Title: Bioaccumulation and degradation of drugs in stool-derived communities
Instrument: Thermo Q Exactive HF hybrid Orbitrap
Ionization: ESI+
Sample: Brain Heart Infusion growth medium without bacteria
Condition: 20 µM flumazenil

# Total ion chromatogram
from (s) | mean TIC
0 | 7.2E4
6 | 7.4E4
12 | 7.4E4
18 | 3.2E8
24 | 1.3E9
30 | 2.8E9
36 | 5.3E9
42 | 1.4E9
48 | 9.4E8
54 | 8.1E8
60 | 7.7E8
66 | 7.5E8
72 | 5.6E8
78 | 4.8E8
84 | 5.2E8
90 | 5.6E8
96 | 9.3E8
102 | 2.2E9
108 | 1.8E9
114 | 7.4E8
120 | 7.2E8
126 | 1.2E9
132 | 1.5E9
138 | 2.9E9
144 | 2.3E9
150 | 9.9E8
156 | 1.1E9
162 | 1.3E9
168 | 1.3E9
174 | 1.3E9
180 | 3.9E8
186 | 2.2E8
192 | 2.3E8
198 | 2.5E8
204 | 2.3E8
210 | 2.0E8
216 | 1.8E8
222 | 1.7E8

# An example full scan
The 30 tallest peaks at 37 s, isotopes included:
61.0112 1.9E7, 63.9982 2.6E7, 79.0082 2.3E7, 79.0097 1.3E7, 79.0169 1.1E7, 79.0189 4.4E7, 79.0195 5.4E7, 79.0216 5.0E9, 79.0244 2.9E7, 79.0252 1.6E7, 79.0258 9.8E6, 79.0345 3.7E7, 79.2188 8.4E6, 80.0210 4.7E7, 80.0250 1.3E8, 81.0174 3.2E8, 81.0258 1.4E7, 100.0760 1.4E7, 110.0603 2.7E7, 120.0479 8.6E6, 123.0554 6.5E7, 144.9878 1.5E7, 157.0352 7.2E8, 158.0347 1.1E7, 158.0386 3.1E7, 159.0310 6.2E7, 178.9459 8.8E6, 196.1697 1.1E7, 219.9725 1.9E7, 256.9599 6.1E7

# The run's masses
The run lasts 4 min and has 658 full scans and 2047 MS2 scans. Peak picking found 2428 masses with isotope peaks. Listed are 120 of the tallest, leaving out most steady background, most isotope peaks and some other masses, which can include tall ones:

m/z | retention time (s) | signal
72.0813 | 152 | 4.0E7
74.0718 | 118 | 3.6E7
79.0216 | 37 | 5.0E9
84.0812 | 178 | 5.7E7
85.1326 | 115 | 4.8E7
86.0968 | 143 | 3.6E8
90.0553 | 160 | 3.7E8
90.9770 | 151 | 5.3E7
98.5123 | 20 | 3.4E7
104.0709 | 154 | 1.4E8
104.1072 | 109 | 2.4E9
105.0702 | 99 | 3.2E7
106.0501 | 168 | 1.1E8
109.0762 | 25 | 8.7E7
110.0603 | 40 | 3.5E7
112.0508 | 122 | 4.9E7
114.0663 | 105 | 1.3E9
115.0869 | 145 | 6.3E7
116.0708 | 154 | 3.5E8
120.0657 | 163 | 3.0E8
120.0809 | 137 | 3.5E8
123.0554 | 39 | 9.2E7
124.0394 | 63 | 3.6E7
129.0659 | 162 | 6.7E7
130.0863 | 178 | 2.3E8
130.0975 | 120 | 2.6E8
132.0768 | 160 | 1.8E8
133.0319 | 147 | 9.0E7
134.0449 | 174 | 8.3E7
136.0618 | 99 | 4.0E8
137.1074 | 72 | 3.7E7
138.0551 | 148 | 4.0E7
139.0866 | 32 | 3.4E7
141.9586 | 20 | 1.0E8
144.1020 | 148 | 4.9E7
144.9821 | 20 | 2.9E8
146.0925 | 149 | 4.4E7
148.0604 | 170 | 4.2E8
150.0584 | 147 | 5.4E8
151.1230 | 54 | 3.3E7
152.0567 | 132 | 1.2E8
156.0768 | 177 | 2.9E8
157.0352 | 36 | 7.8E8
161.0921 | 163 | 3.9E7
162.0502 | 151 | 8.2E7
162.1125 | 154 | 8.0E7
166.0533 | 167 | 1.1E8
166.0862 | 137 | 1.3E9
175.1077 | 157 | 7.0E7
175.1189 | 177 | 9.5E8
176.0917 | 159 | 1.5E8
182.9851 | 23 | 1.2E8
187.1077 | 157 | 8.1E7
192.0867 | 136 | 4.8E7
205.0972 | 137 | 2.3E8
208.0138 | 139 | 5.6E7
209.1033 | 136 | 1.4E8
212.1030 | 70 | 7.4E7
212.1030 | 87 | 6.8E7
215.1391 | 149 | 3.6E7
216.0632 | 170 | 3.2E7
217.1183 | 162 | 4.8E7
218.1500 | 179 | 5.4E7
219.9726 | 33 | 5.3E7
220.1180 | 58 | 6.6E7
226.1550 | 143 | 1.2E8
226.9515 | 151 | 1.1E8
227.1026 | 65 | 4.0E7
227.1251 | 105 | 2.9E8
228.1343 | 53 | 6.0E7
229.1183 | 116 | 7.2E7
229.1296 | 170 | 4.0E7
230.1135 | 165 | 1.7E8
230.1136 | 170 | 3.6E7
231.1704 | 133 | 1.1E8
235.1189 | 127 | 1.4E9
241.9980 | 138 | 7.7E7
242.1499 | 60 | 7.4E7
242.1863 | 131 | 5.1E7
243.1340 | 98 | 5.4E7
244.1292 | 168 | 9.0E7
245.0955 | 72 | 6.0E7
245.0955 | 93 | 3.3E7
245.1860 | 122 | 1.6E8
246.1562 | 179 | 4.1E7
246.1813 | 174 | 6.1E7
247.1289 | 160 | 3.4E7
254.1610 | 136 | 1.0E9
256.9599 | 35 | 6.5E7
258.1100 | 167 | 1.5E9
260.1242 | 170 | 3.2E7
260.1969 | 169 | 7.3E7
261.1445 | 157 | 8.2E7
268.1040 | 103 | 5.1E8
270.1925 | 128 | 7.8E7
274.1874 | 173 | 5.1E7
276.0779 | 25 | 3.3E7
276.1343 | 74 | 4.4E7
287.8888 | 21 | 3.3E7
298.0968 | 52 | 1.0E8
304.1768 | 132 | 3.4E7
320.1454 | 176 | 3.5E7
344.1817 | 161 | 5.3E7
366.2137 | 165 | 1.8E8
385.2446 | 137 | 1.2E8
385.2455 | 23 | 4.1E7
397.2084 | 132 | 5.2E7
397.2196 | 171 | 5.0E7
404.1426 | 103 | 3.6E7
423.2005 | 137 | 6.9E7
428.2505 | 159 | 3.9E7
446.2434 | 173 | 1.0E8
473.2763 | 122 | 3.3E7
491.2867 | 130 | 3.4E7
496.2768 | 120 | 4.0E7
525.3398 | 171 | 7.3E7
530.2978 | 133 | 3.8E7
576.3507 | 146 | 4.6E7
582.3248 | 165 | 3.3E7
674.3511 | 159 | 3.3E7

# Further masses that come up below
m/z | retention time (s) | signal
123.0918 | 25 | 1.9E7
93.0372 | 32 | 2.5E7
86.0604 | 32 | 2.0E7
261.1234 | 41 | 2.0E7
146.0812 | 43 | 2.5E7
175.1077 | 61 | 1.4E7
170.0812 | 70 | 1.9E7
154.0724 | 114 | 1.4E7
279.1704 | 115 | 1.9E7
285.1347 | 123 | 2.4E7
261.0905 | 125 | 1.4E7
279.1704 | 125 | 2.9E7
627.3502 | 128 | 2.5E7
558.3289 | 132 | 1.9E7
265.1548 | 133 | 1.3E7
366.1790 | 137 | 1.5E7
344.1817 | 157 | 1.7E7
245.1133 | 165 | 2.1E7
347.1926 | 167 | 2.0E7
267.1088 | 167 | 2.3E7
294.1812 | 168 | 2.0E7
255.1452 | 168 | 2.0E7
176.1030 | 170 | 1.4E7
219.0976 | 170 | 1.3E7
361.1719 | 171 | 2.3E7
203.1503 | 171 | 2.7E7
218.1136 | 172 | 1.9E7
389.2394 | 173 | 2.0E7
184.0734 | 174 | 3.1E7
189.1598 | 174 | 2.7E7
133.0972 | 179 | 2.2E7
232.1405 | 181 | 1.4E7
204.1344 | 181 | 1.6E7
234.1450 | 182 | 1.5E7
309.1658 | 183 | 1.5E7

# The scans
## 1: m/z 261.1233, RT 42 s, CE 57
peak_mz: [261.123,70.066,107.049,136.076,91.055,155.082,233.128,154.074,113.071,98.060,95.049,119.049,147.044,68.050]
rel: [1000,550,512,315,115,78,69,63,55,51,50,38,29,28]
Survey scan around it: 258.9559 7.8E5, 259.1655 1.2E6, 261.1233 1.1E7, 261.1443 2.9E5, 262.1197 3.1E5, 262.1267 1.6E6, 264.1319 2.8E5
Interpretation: cyclo(tyrosyl-prolyl), C14H16N2O3, [M+H]+, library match (level 2). SMILES O=C1C(Cc2ccc(O)cc2)N=C(O)C2CCCN12. Compound class: Organic acids and derivatives > Carboxylic acids and derivatives.
Fragment ions: 70.066: C4H8N+ pyrrolinium (proline/pyrrolidine immonium) | 91.055: C7H7+ benzyl/tropylium | 95.049: C6H7O+ | 98.060: C5H8NO+ | 107.049: C7H7O+ hydroxybenzyl | 113.071: C5H9N2O+ | 119.049: C8H7O+ | 136.076: C8H10NO+ tyrosine immonium | 147.044: C9H7O2+ | 154.074: C7H10N2O2+• | 155.082: C7H11N2O2+ | 233.128: C13H17N2O2+ (loss of CO) | 261.123: precursor

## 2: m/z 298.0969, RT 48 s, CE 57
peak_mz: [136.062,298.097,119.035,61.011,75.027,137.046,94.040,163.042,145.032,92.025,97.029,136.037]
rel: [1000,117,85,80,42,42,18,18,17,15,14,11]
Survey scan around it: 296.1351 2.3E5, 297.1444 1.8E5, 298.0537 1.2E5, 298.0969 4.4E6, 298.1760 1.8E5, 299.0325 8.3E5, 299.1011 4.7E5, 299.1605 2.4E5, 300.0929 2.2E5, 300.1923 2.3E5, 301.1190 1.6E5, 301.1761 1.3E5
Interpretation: Putatively 5'-methylthioadenosine (C11H15N5O3S, [M+H]+): CSCC1OC(n2cnc3c(N)ncnc32)C(O)C1O. Belongs to Nucleosides, nucleotides, and analogues / 5-deoxyribonucleosides.
Fragment ions: 61.011: C2H5S+ | 75.027: C3H7S+ | 94.040: C4H4N3+ | 97.029: C5H5O2+ | 119.035: C5H3N4+ | 136.062: C5H6N5+ protonated adenine | 137.046: C5H5N4O+ | 298.097: precursor

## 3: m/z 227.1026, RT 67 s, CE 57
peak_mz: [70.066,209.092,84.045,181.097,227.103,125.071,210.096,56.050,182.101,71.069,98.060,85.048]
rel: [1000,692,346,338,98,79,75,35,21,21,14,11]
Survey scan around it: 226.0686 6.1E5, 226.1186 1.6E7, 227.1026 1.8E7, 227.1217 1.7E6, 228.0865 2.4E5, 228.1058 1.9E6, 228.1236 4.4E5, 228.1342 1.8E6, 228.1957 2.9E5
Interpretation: Tentatively Cyclo(Pro-Glu), O=C(O)CCC1NC(=O)C2CCCN2C1=O or a related isomer (C10H14N2O4, [M+H]+). Likely class: Carboxylic acids and derivatives.
Fragment ions: 70.066: C4H8N+ | 84.045: C4H6NO+ | 125.071: C6H9N2O+ | 181.097: C9H13N2O2+ (loss of CH2O2) | 209.092: C10H13N2O3+ (loss of H2O) | 227.103: precursor

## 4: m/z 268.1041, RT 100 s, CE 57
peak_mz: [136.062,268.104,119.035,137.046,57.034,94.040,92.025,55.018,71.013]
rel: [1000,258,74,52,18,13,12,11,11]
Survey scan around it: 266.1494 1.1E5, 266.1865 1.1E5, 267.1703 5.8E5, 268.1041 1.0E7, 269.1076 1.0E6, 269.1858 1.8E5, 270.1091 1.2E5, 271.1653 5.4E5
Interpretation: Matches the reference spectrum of Adenosine. Formula C10H13N5O4, ion [M+H]+, structure Nc1ncnc2c1ncn2C1OC(CO)C(O)C1O. Regioisomers cannot be ruled out by MS2. Belongs to Nucleosides, nucleotides, and analogues > Purine nucleosides.
Fragment ions: 55.018: C3H3O+ | 57.034: C3H5O+ | 71.013: C3H3O2+ | 92.025: C4H2N3+ | 94.040: C4H4N3+ | 119.035: C5H3N4+ | 136.062: C5H6N5+ protonated adenine | 137.046: C5H5N4O+ | 268.104: precursor

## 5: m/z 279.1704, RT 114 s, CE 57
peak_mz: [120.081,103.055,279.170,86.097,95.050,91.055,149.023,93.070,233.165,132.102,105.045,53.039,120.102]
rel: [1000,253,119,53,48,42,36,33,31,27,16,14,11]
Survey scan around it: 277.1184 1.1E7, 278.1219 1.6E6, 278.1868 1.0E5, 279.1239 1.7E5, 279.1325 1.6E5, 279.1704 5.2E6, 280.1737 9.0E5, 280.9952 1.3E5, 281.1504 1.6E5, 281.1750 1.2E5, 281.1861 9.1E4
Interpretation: Tentatively 2-[[(2S)-2-amino-3-phenylpropanoyl]amino]hexanoic acid, CCCCC(NC(=O)C(N)Cc1ccccc1)C(=O)O or a related isomer (C15H22N2O3, [M+H]+). Likely class: Carboxylic acids and derivatives.
Fragment ions: 86.097: C5H12N+ | 91.055: C7H7+ | 95.050: C6H7O+ | 103.055: C8H7+ | 120.081: C8H10N+ | 279.170: precursor

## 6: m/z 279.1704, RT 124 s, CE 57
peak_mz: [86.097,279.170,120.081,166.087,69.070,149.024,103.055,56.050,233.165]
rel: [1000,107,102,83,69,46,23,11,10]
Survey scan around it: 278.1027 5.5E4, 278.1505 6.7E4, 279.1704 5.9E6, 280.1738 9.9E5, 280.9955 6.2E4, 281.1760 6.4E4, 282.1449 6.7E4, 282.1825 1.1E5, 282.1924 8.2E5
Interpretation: Tentatively H-Leu-Phe-OH, CC(C)CC(N)C(=O)NC(Cc1ccccc1)C(=O)O or a related isomer (C15H22N2O3, [M+H]+). Likely class: Carboxylic acids and derivatives.
Fragment ions: 69.070: C5H9+ | 86.097: C5H12N+ | 120.081: C8H10N+ | 149.024: C8H5O3+ | 166.087: C9H12NO2+ | 279.170: precursor

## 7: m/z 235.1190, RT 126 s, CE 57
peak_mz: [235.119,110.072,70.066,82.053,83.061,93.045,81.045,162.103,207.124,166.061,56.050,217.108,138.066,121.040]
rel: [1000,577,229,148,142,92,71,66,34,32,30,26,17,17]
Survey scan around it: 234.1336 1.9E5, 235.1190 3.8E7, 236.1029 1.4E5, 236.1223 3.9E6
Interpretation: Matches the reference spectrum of Cyclo(his-pro). Formula C11H14N4O2, ion [M+H]+, structure C1CCC2C(=O)NC(Cc3cnc[nH]3)C(=O)N12. Compound class: Organic acids and derivatives > Carboxylic acids and derivatives.
Fragment ions: 56.050: C3H6N+ | 70.066: C4H8N+ pyrrolinium (proline/pyrrolidine immonium) | 81.045: C4H5N2+ | 83.061: C4H7N2+ | 93.045: C5H5N2+ | 110.072: C5H8N3+ histidine immonium | 121.040: C6H5N2O+ | 138.066: C6H8N3O+ (loss of C5H7NO) | 162.103: C9H12N3+ (loss of C2H3NO2) | 166.061: C7H8N3O2+ (loss of C4H7N) | 207.124: C10H15N4O+ (loss of CO) | 217.108: C11H13N4O+ (loss of H2O) | 235.119: precursor

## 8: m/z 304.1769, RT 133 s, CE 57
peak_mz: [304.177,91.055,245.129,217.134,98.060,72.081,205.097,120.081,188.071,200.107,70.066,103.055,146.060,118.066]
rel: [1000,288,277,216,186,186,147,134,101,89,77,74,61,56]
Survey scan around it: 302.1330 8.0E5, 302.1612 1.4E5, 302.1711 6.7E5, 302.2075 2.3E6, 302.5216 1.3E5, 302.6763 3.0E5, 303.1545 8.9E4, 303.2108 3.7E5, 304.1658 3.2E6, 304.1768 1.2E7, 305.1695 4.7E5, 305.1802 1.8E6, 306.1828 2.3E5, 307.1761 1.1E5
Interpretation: Likely N=C(N)NCCCC1NC(=O)C(Cc2ccccc2)NC1=O or a close isomer (C15H21N5O2, [M+H]+). Likely class: Carboxylic acids and derivatives.
Fragment ions: 70.066: C4H8N+ | 72.081: C4H10N+ | 91.055: C7H7+ | 98.060: C5H8NO+ | 103.055: C8H7+ | 118.066: C8H8N+ | 120.081: C8H10N+ | 146.060: C9H8NO+ | 188.071: C11H10NO2+ | 200.107: C13H14NO+ | 205.097: C11H13N2O2+ (loss of C4H9N3) | 217.134: C13H17N2O+ (loss of C2H5N3O) | 245.129: C14H17N2O2+ (loss of CH5N3) | 304.177: precursor

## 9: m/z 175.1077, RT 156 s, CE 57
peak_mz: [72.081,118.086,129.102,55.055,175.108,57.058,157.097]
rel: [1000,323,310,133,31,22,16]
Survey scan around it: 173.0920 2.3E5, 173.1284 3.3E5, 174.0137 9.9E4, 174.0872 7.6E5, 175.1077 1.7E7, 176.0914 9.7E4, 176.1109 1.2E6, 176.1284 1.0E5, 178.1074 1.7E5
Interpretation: C7H14N2O3, seen as [M+H]+. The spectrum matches Gly-Val, CC(C)C(N=C(O)CN)C(=O)O (MSI level 2). (Organic acids and derivatives > Carboxylic acids and derivatives).
Fragment ions: 55.055: C4H7+ | 72.081: C4H10N+ valine immonium | 118.086: C5H12NO2+ (loss of C2H3NO) | 129.102: C6H13N2O+ (loss of CH2O2) | 175.108: precursor

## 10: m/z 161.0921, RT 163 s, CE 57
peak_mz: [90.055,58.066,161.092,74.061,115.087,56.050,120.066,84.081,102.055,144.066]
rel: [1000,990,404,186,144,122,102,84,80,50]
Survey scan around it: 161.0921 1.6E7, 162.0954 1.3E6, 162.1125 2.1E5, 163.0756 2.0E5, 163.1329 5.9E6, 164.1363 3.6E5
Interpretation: Likely alanyl-L-alanine, CC(N)C(=O)NC(C)C(=O)O or a close isomer (C6H12N2O3, [M+H]+). Likely class: Carboxylic acids and derivatives.
Fragment ions: 56.050: C3H6N+ | 58.066: C3H8N+ | 74.061: C3H8NO+ (loss of C3H5NO2) | 84.081: C5H10N+ (loss of CH3NO3) | 90.055: C3H8NO2+ (loss of C3H5NO) | 102.055: C4H8NO2+ (loss of C2H5NO) | 115.087: C5H11N2O+ (loss of CH2O2) | 120.066: C4H10NO3+ (loss of C2H3N) | 144.066: C6H10NO3+ (loss of NH3) | 161.092: precursor

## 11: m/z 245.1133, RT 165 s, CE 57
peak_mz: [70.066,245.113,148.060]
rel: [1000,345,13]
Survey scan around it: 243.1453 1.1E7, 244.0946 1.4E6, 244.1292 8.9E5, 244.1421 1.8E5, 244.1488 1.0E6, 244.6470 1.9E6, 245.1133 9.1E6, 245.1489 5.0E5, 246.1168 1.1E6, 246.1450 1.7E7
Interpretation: Likely Prolylglutamic acid, O=C(O)CCC(NC(=O)C1CCCN1)C(=O)O or a close isomer (C10H16N2O5, [M+H]+). Likely class: Carboxylic acids and derivatives.
Fragment ions: 70.066: C4H8N+ | 245.113: precursor

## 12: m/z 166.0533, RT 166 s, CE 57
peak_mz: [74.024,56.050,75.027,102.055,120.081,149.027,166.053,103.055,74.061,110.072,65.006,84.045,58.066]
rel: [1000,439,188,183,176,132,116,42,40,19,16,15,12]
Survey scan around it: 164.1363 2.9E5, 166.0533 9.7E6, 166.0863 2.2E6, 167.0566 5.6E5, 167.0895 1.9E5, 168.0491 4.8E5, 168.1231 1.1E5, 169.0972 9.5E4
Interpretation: Level 2: Methionine sulfoxide | C5H11NO3S | [M+H]+ | C(=O)(O)C(N)CCS(C)=O. (Organic acids and derivatives / Carboxylic acids and derivatives).
Fragment ions: 56.050: C3H6N+ | 74.024: C2H4NO2+ (loss of C3H8OS) | 74.061: C3H8NO+ (loss of C2H4O2S) | 84.045: C4H6NO+ | 102.055: C4H8NO2+ (loss of CH4OS) | 149.027: C5H9O3S+ (loss of NH3) | 166.053: precursor

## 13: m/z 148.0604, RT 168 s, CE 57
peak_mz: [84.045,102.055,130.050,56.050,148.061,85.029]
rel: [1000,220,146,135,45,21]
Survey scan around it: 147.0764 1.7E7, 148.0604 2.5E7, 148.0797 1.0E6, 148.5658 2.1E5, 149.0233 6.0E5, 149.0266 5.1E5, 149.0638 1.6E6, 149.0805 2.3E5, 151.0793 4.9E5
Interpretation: Level 2: glutamic acid | C5H9NO4 | [M+H]+ | NC(CCC(=O)O)C(=O)O Isomers are not excluded. Belongs to Organic acids and derivatives / Carboxylic acids and derivatives.
Fragment ions: 56.050: C3H6N+ (loss of C2H4O4) | 84.045: C4H6NO+ (loss of CH2O2 + H2O) | 85.029: C4H5O2+ (loss of CH5NO2) | 102.055: C4H8NO2+ (loss of CH2O2) | 130.050: C5H8NO3+ (loss of H2O) | 148.061: precursor

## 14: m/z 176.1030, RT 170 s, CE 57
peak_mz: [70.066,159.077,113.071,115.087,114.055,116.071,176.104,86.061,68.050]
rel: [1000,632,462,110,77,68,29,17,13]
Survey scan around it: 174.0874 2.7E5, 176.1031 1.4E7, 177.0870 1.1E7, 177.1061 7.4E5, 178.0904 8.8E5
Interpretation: Citrulline, C6H13N3O3, [M+H]+, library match (level 2). SMILES NC(=O)NCCCC(N)C(=O)O. (Organic acids and derivatives / Carboxylic acids and derivatives).
Fragment ions: 70.066: C4H8N+ | 113.071: C5H9N2O+ (loss of CH5NO2) | 114.055: C5H8NO2+ (loss of CH6N2O) | 115.087: C5H11N2O+ (loss of CH3NO2) | 116.071: C5H10NO2+ (loss of CH4N2O) | 159.077: C6H11N2O3+ (loss of NH3) | 176.104: precursor

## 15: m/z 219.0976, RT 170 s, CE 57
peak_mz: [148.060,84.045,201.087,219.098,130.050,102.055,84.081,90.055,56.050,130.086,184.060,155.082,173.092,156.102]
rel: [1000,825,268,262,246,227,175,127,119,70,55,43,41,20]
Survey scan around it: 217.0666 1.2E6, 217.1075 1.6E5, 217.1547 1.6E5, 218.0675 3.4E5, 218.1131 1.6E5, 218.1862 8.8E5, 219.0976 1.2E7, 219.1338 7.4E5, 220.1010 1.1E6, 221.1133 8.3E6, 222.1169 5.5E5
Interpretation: Likely Alanine glutamate, CC(N)C(=O)NC(CCC(=O)O)C(=O)O or a close isomer (C8H14N2O5, [M+H]+). Likely class: Carboxylic acids and derivatives.
Fragment ions: 56.050: C3H6N+ | 84.045: C4H6NO+ | 84.081: C5H10N+ | 90.055: C3H8NO2+ | 102.055: C4H8NO2+ | 130.050: C5H8NO3+ (loss of C3H7NO2) | 130.086: C6H12NO2+ (loss of C2H3NO3) | 148.060: C5H10NO4+ (loss of C3H5NO) | 155.082: C7H11N2O2+ (loss of CH2O2 + H2O) | 173.092: C7H13N2O3+ (loss of CH2O2) | 184.060: C8H10NO4+ (loss of H2O + NH3) | 201.087: C8H13N2O4+ (loss of H2O) | 219.098: precursor

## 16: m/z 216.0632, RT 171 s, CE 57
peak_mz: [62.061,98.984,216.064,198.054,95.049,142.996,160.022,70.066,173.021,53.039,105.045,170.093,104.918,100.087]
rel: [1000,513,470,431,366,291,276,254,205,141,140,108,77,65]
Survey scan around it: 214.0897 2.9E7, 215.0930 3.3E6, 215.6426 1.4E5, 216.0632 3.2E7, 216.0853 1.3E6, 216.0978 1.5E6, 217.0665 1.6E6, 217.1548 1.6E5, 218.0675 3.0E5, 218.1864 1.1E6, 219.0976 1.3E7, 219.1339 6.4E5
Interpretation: [M+H]+ of C5H14NO6P, probably glycerol-3-phosphoethanolamine, NCCOP(=O)(O)OCC(O)CO.
Candidates for C5H14NO6P [M+H]+, with the chance of each: glycerol-3-phosphoethanolamine, NCCOP(=O)(O)OCC(O)CO (0.87) | none of these (0.13)
Fragment ions: 53.039: C4H5+ | 62.061: C2H8NO+ | 70.066: C4H8N+ | 98.984: H4O4P+ | 173.021: C3H10O6P+ (loss of C2H5N) | 198.054: C5H13NO5P+ (loss of H2O) | 216.064: precursor

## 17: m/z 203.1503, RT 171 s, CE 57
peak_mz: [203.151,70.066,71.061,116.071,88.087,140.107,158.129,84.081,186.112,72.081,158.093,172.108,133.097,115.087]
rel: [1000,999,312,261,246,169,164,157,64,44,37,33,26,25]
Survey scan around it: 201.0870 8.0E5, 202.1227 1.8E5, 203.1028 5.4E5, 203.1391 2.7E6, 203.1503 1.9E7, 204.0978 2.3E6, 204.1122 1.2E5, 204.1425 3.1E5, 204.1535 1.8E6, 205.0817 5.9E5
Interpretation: Tentatively Symmetric dimethylarginine, CN=C(NC)NCCCC(N)C(=O)O (C8H18N4O2, [M+H]+). Likely class: Carboxylic acids and derivatives.
Candidates for C8H18N4O2 [M+H]+, with the chance of each: Symmetric dimethylarginine, CN=C(NC)NCCCC(N)C(=O)O (0.63) | N,N-dimethylarginine, [H]N=C(NCCCC(N)C(=O)O)N(C)C (0.03) | none of these (0.34)
Fragment ions: 70.066: C4H8N+ | 71.061: C3H7N2+ | 72.081: C4H10N+ | 84.081: C5H10N+ | 88.087: C3H10N3+ | 116.071: C5H10NO2+ (loss of C3H9N3) | 158.129: C7H16N3O+ (loss of CH3NO) | 203.151: precursor

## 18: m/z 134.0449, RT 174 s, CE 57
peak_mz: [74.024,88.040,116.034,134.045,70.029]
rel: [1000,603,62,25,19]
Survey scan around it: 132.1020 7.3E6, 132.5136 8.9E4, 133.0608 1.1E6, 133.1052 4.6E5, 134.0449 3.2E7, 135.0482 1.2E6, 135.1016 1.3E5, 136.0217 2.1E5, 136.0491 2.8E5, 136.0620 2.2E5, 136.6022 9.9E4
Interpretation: Likely Aspartic acid, NC(CC(=O)O)C(=O)O or a close isomer (C4H7NO4, [M+H]+). Likely class: Carboxylic acids and derivatives.
Candidates for C4H7NO4 [M+H]+, with the chance of each: Aspartic acid, NC(CC(=O)O)C(=O)O (0.48) | none of these (0.52)
Fragment ions: 74.024: C2H4NO2+ (loss of C2H4O2) | 88.040: C3H6NO2+ (loss of CH2O2) | 116.034: C4H6NO3+ (loss of H2O) | 134.045: precursor

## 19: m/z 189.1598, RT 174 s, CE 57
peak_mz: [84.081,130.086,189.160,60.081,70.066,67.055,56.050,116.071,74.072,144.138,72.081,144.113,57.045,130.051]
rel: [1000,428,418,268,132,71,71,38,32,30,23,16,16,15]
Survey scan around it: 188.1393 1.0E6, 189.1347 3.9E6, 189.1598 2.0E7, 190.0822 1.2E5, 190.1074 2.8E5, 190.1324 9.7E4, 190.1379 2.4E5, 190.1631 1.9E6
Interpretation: Nepsilon,nepsilon,nepsilon-trimethyllysine, C9H20N2O2, [M+H]+, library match (level 2). SMILES C[N+](C)(C)CCCCC(N)C(=O)[O-]. (Carboxylic acids and derivatives).
Fragment ions: 56.050: C3H6N+ | 60.081: C3H10N+ protonated trimethylamine | 67.055: C5H7+ | 84.081: C5H10N+ | 130.086: C6H12NO2+ (loss of C3H9N) | 144.138: C8H18NO+ (loss of CH3NO) | 189.160: precursor

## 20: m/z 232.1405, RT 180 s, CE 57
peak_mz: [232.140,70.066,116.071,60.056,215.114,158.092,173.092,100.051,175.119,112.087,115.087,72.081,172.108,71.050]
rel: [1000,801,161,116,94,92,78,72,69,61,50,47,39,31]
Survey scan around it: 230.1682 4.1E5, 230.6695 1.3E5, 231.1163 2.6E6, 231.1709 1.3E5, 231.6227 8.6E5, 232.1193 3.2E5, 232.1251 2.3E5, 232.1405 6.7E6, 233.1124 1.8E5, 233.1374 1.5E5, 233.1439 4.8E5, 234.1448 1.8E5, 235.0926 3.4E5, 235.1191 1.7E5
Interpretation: Tentatively Gly-Arg, N=C(N)NCCCC(NC(=O)CN)C(=O)O or a related isomer (C8H17N5O3, [M+H]+). Likely class: Carboxylic acids and derivatives.
Fragment ions: 70.066: C4H8N+ | 72.081: C4H10N+ | 100.051: C3H6N3O+ | 112.087: C5H10N3+ | 115.087: C5H11N2O+ | 116.071: C5H10NO2+ | 158.092: C6H12N3O2+ (loss of C2H6N2O) | 172.108: C7H14N3O2+ (loss of CH4N2O) | 173.092: C7H13N2O3+ (loss of CH5N3) | 175.119: C6H15N4O2+ (loss of C2H3NO) | 215.114: C8H15N4O3+ (loss of NH3) | 232.140: precursor

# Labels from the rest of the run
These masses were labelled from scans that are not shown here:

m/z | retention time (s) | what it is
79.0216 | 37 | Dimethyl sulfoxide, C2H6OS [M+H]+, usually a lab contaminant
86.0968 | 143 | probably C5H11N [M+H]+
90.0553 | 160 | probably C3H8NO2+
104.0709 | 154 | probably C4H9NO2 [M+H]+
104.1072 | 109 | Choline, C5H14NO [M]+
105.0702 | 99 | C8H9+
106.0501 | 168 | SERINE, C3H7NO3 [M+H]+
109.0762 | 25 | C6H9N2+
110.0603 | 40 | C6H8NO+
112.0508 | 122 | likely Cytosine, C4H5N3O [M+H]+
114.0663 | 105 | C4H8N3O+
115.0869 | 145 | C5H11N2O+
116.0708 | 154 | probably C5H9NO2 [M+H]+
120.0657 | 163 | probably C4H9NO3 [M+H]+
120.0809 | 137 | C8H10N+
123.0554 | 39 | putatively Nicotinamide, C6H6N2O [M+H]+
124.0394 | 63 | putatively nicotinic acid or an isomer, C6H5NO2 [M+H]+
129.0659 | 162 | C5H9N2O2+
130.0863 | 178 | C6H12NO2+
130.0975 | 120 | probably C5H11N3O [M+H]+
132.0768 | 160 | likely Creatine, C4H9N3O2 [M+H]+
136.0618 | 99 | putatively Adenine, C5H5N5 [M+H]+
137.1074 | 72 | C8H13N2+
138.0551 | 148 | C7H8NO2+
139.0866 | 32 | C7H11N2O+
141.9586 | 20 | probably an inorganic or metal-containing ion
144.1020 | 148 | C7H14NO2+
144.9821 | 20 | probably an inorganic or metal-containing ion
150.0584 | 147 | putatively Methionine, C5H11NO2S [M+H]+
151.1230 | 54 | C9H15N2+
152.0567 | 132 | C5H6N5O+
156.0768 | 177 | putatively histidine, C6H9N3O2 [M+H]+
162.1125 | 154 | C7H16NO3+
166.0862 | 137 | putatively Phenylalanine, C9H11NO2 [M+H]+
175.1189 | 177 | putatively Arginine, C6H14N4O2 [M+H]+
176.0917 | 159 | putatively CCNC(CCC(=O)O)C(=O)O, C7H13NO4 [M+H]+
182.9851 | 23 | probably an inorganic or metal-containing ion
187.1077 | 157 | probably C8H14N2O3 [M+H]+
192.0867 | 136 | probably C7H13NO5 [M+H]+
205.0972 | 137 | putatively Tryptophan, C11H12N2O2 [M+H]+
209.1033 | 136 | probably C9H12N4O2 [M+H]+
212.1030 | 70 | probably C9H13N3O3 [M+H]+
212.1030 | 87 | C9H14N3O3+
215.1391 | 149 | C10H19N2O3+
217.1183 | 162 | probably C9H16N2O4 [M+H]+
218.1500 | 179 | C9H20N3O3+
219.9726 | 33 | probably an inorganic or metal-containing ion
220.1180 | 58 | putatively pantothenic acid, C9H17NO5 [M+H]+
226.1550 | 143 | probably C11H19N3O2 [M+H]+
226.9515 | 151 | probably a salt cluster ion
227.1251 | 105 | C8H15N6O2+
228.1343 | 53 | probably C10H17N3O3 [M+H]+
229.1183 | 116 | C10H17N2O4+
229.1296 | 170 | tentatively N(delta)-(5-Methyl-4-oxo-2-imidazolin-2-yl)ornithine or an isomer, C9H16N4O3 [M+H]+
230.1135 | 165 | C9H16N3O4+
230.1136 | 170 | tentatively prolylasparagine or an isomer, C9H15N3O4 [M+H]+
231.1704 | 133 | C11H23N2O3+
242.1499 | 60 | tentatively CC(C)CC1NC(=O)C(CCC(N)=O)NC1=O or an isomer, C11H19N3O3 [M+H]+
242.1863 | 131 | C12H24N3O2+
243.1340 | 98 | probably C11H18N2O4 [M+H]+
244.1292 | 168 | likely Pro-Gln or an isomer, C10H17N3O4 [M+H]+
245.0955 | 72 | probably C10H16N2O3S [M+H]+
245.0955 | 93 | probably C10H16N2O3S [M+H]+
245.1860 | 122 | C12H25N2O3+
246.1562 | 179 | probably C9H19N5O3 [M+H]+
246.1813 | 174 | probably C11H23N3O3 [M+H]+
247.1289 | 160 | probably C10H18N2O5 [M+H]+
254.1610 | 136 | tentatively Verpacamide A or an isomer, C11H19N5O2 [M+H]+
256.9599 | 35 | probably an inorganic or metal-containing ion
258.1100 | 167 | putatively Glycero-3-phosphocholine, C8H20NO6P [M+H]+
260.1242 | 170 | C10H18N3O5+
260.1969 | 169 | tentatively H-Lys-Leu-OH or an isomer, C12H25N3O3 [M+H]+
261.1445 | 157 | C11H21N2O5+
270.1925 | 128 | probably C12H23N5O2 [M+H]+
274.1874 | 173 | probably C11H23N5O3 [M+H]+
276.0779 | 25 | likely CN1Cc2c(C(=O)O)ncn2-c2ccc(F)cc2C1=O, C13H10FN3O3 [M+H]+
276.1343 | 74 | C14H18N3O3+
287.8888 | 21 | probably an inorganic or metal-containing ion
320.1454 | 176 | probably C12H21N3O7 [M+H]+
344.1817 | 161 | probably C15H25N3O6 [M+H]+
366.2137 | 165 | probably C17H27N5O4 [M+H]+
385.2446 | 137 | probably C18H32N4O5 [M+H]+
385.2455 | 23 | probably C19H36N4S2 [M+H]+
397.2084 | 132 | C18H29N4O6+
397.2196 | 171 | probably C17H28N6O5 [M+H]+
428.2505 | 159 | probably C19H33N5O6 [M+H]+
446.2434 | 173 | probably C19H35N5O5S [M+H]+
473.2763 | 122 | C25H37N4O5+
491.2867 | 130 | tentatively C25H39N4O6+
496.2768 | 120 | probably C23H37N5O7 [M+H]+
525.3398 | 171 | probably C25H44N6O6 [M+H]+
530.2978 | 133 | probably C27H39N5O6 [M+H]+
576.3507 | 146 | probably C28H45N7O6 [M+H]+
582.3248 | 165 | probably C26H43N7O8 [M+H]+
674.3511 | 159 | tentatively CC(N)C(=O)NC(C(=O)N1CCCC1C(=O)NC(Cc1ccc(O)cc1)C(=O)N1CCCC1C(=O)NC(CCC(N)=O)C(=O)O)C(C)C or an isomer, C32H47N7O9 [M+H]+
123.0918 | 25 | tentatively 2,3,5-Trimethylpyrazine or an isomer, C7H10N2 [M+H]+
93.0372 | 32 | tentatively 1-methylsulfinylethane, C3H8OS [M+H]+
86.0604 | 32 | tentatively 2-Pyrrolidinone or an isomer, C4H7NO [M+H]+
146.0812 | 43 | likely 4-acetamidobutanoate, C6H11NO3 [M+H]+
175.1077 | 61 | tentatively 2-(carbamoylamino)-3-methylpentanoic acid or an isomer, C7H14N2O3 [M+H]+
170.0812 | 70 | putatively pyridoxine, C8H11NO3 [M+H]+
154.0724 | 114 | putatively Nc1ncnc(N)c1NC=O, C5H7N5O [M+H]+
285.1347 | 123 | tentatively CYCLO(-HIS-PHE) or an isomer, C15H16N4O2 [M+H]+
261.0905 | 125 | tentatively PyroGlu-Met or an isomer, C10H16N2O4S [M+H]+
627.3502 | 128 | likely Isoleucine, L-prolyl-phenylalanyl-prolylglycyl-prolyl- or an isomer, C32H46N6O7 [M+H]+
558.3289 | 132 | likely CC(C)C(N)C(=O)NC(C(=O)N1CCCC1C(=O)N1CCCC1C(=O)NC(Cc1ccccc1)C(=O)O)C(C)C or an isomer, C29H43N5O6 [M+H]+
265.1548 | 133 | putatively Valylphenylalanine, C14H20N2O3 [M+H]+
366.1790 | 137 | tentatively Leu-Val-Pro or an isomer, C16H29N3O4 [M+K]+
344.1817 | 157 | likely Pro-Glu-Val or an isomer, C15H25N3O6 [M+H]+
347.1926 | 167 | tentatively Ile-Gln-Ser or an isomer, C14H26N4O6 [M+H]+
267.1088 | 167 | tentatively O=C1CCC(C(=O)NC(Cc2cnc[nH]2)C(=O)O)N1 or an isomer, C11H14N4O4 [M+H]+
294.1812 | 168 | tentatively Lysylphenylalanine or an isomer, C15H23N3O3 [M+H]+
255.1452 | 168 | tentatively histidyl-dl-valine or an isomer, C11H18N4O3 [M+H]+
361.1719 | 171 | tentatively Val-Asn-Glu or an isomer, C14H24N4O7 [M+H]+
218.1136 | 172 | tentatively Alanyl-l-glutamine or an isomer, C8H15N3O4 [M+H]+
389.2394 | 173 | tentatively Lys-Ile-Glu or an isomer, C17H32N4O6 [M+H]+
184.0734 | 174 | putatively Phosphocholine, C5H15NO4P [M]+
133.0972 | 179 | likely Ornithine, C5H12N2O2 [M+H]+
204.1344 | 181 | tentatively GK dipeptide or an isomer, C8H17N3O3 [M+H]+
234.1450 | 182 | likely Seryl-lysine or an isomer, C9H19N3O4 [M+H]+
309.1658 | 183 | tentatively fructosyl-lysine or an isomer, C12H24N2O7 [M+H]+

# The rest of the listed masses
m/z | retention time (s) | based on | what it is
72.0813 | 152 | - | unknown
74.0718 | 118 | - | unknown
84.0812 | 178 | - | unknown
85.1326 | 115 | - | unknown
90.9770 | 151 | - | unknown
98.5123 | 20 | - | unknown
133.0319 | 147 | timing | probably [M+H-NH3]+ of the molecule that gives 150.0584 (putatively Methionine)
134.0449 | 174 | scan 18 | likely Aspartic acid or an isomer, C4H7NO4 [M+H]+
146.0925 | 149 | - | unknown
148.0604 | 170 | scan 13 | putatively glutamic acid, C5H9NO4 [M+H]+
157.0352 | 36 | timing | probably [2M+H]+ of the molecule that gives 79.0216 (Dimethyl sulfoxide), usually a lab contaminant
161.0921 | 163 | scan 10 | likely alanyl-L-alanine or an isomer, C6H12N2O3 [M+H]+
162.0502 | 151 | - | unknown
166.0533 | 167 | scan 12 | putatively Methionine sulfoxide, C5H11NO3S [M+H]+
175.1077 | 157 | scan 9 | putatively Gly-Val, C7H14N2O3 [M+H]+
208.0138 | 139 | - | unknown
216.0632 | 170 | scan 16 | likely glycerol-3-phosphoethanolamine, C5H14NO6P [M+H]+
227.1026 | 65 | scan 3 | tentatively Cyclo(Pro-Glu) or an isomer, C10H14N2O4 [M+H]+
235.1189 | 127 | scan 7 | putatively Cyclo(his-pro), C11H14N4O2 [M+H]+
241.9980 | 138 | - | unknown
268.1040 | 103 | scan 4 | putatively Adenosine, C10H13N5O4 [M+H]+
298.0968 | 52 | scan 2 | putatively 5'-methylthioadenosine, C11H15N5O3S [M+H]+
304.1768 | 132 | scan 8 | likely N=C(N)NCCCC1NC(=O)C(Cc2ccccc2)NC1=O or an isomer, C15H21N5O2 [M+H]+
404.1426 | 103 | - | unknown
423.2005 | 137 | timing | probably [M+K]+ of the molecule that gives 385.2446 (C18H32N4O5)
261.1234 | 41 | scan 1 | putatively cyclo(tyrosyl-prolyl), C14H16N2O3 [M+H]+
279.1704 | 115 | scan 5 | tentatively 2-[[(2S)-2-amino-3-phenylpropanoyl]amino]hexanoic acid or an isomer, C15H22N2O3 [M+H]+
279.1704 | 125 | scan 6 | tentatively H-Leu-Phe-OH or an isomer, C15H22N2O3 [M+H]+
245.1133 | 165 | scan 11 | likely Prolylglutamic acid or an isomer, C10H16N2O5 [M+H]+
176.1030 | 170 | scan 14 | putatively Citrulline, C6H13N3O3 [M+H]+
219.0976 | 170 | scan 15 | likely Alanine glutamate or an isomer, C8H14N2O5 [M+H]+
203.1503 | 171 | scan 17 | tentatively Symmetric dimethylarginine, C8H18N4O2 [M+H]+
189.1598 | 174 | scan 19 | putatively Nepsilon,nepsilon,nepsilon-trimethyllysine, C9H20N2O2 [M+H]+
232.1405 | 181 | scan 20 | tentatively Gly-Arg or an isomer, C8H17N5O3 [M+H]+

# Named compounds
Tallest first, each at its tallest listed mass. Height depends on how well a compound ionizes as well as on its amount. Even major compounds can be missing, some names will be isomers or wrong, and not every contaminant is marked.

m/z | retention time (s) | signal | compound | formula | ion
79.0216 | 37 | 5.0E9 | Dimethyl sulfoxide, usually a lab contaminant | C2H6OS | [M+H]+
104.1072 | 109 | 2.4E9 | Choline | C5H14NO | [M]+
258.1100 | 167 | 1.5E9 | putatively Glycero-3-phosphocholine | C8H20NO6P | [M+H]+
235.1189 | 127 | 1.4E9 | putatively Cyclo(his-pro) | C11H14N4O2 | [M+H]+
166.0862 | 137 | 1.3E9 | putatively Phenylalanine | C9H11NO2 | [M+H]+
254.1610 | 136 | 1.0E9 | tentatively Verpacamide A or an isomer | C11H19N5O2 | [M+H]+
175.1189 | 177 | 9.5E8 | putatively Arginine | C6H14N4O2 | [M+H]+
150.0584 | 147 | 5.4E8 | putatively Methionine | C5H11NO2S | [M+H]+
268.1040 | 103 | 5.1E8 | putatively Adenosine | C10H13N5O4 | [M+H]+
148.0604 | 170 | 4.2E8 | putatively glutamic acid | C5H9NO4 | [M+H]+
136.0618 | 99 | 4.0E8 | putatively Adenine | C5H5N5 | [M+H]+
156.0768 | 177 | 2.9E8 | putatively histidine | C6H9N3O2 | [M+H]+
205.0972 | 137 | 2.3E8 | putatively Tryptophan | C11H12N2O2 | [M+H]+
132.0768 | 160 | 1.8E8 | likely Creatine | C4H9N3O2 | [M+H]+
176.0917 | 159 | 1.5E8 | putatively CCNC(CCC(=O)O)C(=O)O | C7H13NO4 | [M+H]+
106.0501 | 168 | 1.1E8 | SERINE | C3H7NO3 | [M+H]+
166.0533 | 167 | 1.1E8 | putatively Methionine sulfoxide | C5H11NO3S | [M+H]+
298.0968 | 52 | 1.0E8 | putatively 5'-methylthioadenosine | C11H15N5O3S | [M+H]+
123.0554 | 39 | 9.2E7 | putatively Nicotinamide | C6H6N2O | [M+H]+
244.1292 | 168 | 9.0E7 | likely Pro-Gln or an isomer | C10H17N3O4 | [M+H]+
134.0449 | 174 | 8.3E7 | likely Aspartic acid or an isomer | C4H7NO4 | [M+H]+
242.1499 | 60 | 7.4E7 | tentatively CC(C)CC1NC(=O)C(CCC(N)=O)NC1=O or an isomer | C11H19N3O3 | [M+H]+
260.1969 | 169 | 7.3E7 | tentatively H-Lys-Leu-OH or an isomer | C12H25N3O3 | [M+H]+
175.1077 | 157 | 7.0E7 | putatively Gly-Val | C7H14N2O3 | [M+H]+
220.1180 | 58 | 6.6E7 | putatively pantothenic acid | C9H17NO5 | [M+H]+
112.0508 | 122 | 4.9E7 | likely Cytosine | C4H5N3O | [M+H]+
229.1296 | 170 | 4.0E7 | tentatively N(delta)-(5-Methyl-4-oxo-2-imidazolin-2-yl)ornithine or an isomer | C9H16N4O3 | [M+H]+
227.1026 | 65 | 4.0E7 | tentatively Cyclo(Pro-Glu) or an isomer | C10H14N2O4 | [M+H]+
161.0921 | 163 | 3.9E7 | likely alanyl-L-alanine or an isomer | C6H12N2O3 | [M+H]+
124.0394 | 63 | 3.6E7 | putatively nicotinic acid or an isomer | C6H5NO2 | [M+H]+
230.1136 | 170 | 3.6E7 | tentatively prolylasparagine or an isomer | C9H15N3O4 | [M+H]+
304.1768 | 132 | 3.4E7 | likely N=C(N)NCCCC1NC(=O)C(Cc2ccccc2)NC1=O or an isomer | C15H21N5O2 | [M+H]+
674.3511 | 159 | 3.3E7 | tentatively CC(N)C(=O)NC(C(=O)N1CCCC1C(=O)NC(Cc1ccc(O)cc1)C(=O)N1CCCC1C(=O)NC(CCC(N)=O)C(=O)O)C(C)C or an isomer | C32H47N7O9 | [M+H]+
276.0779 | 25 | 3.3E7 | likely CN1Cc2c(C(=O)O)ncn2-c2ccc(F)cc2C1=O | C13H10FN3O3 | [M+H]+
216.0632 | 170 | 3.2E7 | likely glycerol-3-phosphoethanolamine | C5H14NO6P | [M+H]+
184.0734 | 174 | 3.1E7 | putatively Phosphocholine | C5H15NO4P | [M]+
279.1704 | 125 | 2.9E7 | tentatively H-Leu-Phe-OH or an isomer | C15H22N2O3 | [M+H]+
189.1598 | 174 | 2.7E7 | putatively Nepsilon,nepsilon,nepsilon-trimethyllysine | C9H20N2O2 | [M+H]+
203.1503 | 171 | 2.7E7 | tentatively Symmetric dimethylarginine | C8H18N4O2 | [M+H]+
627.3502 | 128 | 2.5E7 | likely Isoleucine, L-prolyl-phenylalanyl-prolylglycyl-prolyl- or an isomer | C32H46N6O7 | [M+H]+
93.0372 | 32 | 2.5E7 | tentatively 1-methylsulfinylethane | C3H8OS | [M+H]+
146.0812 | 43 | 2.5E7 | likely 4-acetamidobutanoate | C6H11NO3 | [M+H]+
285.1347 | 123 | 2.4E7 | tentatively CYCLO(-HIS-PHE) or an isomer | C15H16N4O2 | [M+H]+
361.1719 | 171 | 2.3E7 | tentatively Val-Asn-Glu or an isomer | C14H24N4O7 | [M+H]+
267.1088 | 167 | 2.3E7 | tentatively O=C1CCC(C(=O)NC(Cc2cnc[nH]2)C(=O)O)N1 or an isomer | C11H14N4O4 | [M+H]+
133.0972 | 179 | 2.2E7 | likely Ornithine | C5H12N2O2 | [M+H]+
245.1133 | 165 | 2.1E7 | likely Prolylglutamic acid or an isomer | C10H16N2O5 | [M+H]+
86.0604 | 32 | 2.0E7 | tentatively 2-Pyrrolidinone or an isomer | C4H7NO | [M+H]+
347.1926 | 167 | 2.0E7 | tentatively Ile-Gln-Ser or an isomer | C14H26N4O6 | [M+H]+
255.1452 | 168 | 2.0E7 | tentatively histidyl-dl-valine or an isomer | C11H18N4O3 | [M+H]+
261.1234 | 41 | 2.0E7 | putatively cyclo(tyrosyl-prolyl) | C14H16N2O3 | [M+H]+
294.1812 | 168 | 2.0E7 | tentatively Lysylphenylalanine or an isomer | C15H23N3O3 | [M+H]+
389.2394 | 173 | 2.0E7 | tentatively Lys-Ile-Glu or an isomer | C17H32N4O6 | [M+H]+
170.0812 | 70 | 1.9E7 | putatively pyridoxine | C8H11NO3 | [M+H]+
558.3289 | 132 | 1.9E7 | likely CC(C)C(N)C(=O)NC(C(=O)N1CCCC1C(=O)N1CCCC1C(=O)NC(Cc1ccccc1)C(=O)O)C(C)C or an isomer | C29H43N5O6 | [M+H]+
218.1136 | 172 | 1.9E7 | tentatively Alanyl-l-glutamine or an isomer | C8H15N3O4 | [M+H]+
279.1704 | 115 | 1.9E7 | tentatively 2-[[(2S)-2-amino-3-phenylpropanoyl]amino]hexanoic acid or an isomer | C15H22N2O3 | [M+H]+
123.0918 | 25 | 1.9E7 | tentatively 2,3,5-Trimethylpyrazine or an isomer | C7H10N2 | [M+H]+
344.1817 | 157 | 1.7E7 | likely Pro-Glu-Val or an isomer | C15H25N3O6 | [M+H]+
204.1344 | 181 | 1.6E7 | tentatively GK dipeptide or an isomer | C8H17N3O3 | [M+H]+
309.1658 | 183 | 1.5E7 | tentatively fructosyl-lysine or an isomer | C12H24N2O7 | [M+H]+
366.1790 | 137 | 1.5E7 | tentatively Leu-Val-Pro or an isomer | C16H29N3O4 | [M+K]+
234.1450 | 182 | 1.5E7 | likely Seryl-lysine or an isomer | C9H19N3O4 | [M+H]+
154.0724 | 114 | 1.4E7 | putatively Nc1ncnc(N)c1NC=O | C5H7N5O | [M+H]+
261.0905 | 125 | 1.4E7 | tentatively PyroGlu-Met or an isomer | C10H16N2O4S | [M+H]+
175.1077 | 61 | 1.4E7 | tentatively 2-(carbamoylamino)-3-methylpentanoic acid or an isomer | C7H14N2O3 | [M+H]+
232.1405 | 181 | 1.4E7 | tentatively Gly-Arg or an isomer | C8H17N5O3 | [M+H]+
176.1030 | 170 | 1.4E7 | putatively Citrulline | C6H13N3O3 | [M+H]+
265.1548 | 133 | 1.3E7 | putatively Valylphenylalanine | C14H20N2O3 | [M+H]+
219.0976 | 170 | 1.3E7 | likely Alanine glutamate or an isomer | C8H14N2O5 | [M+H]+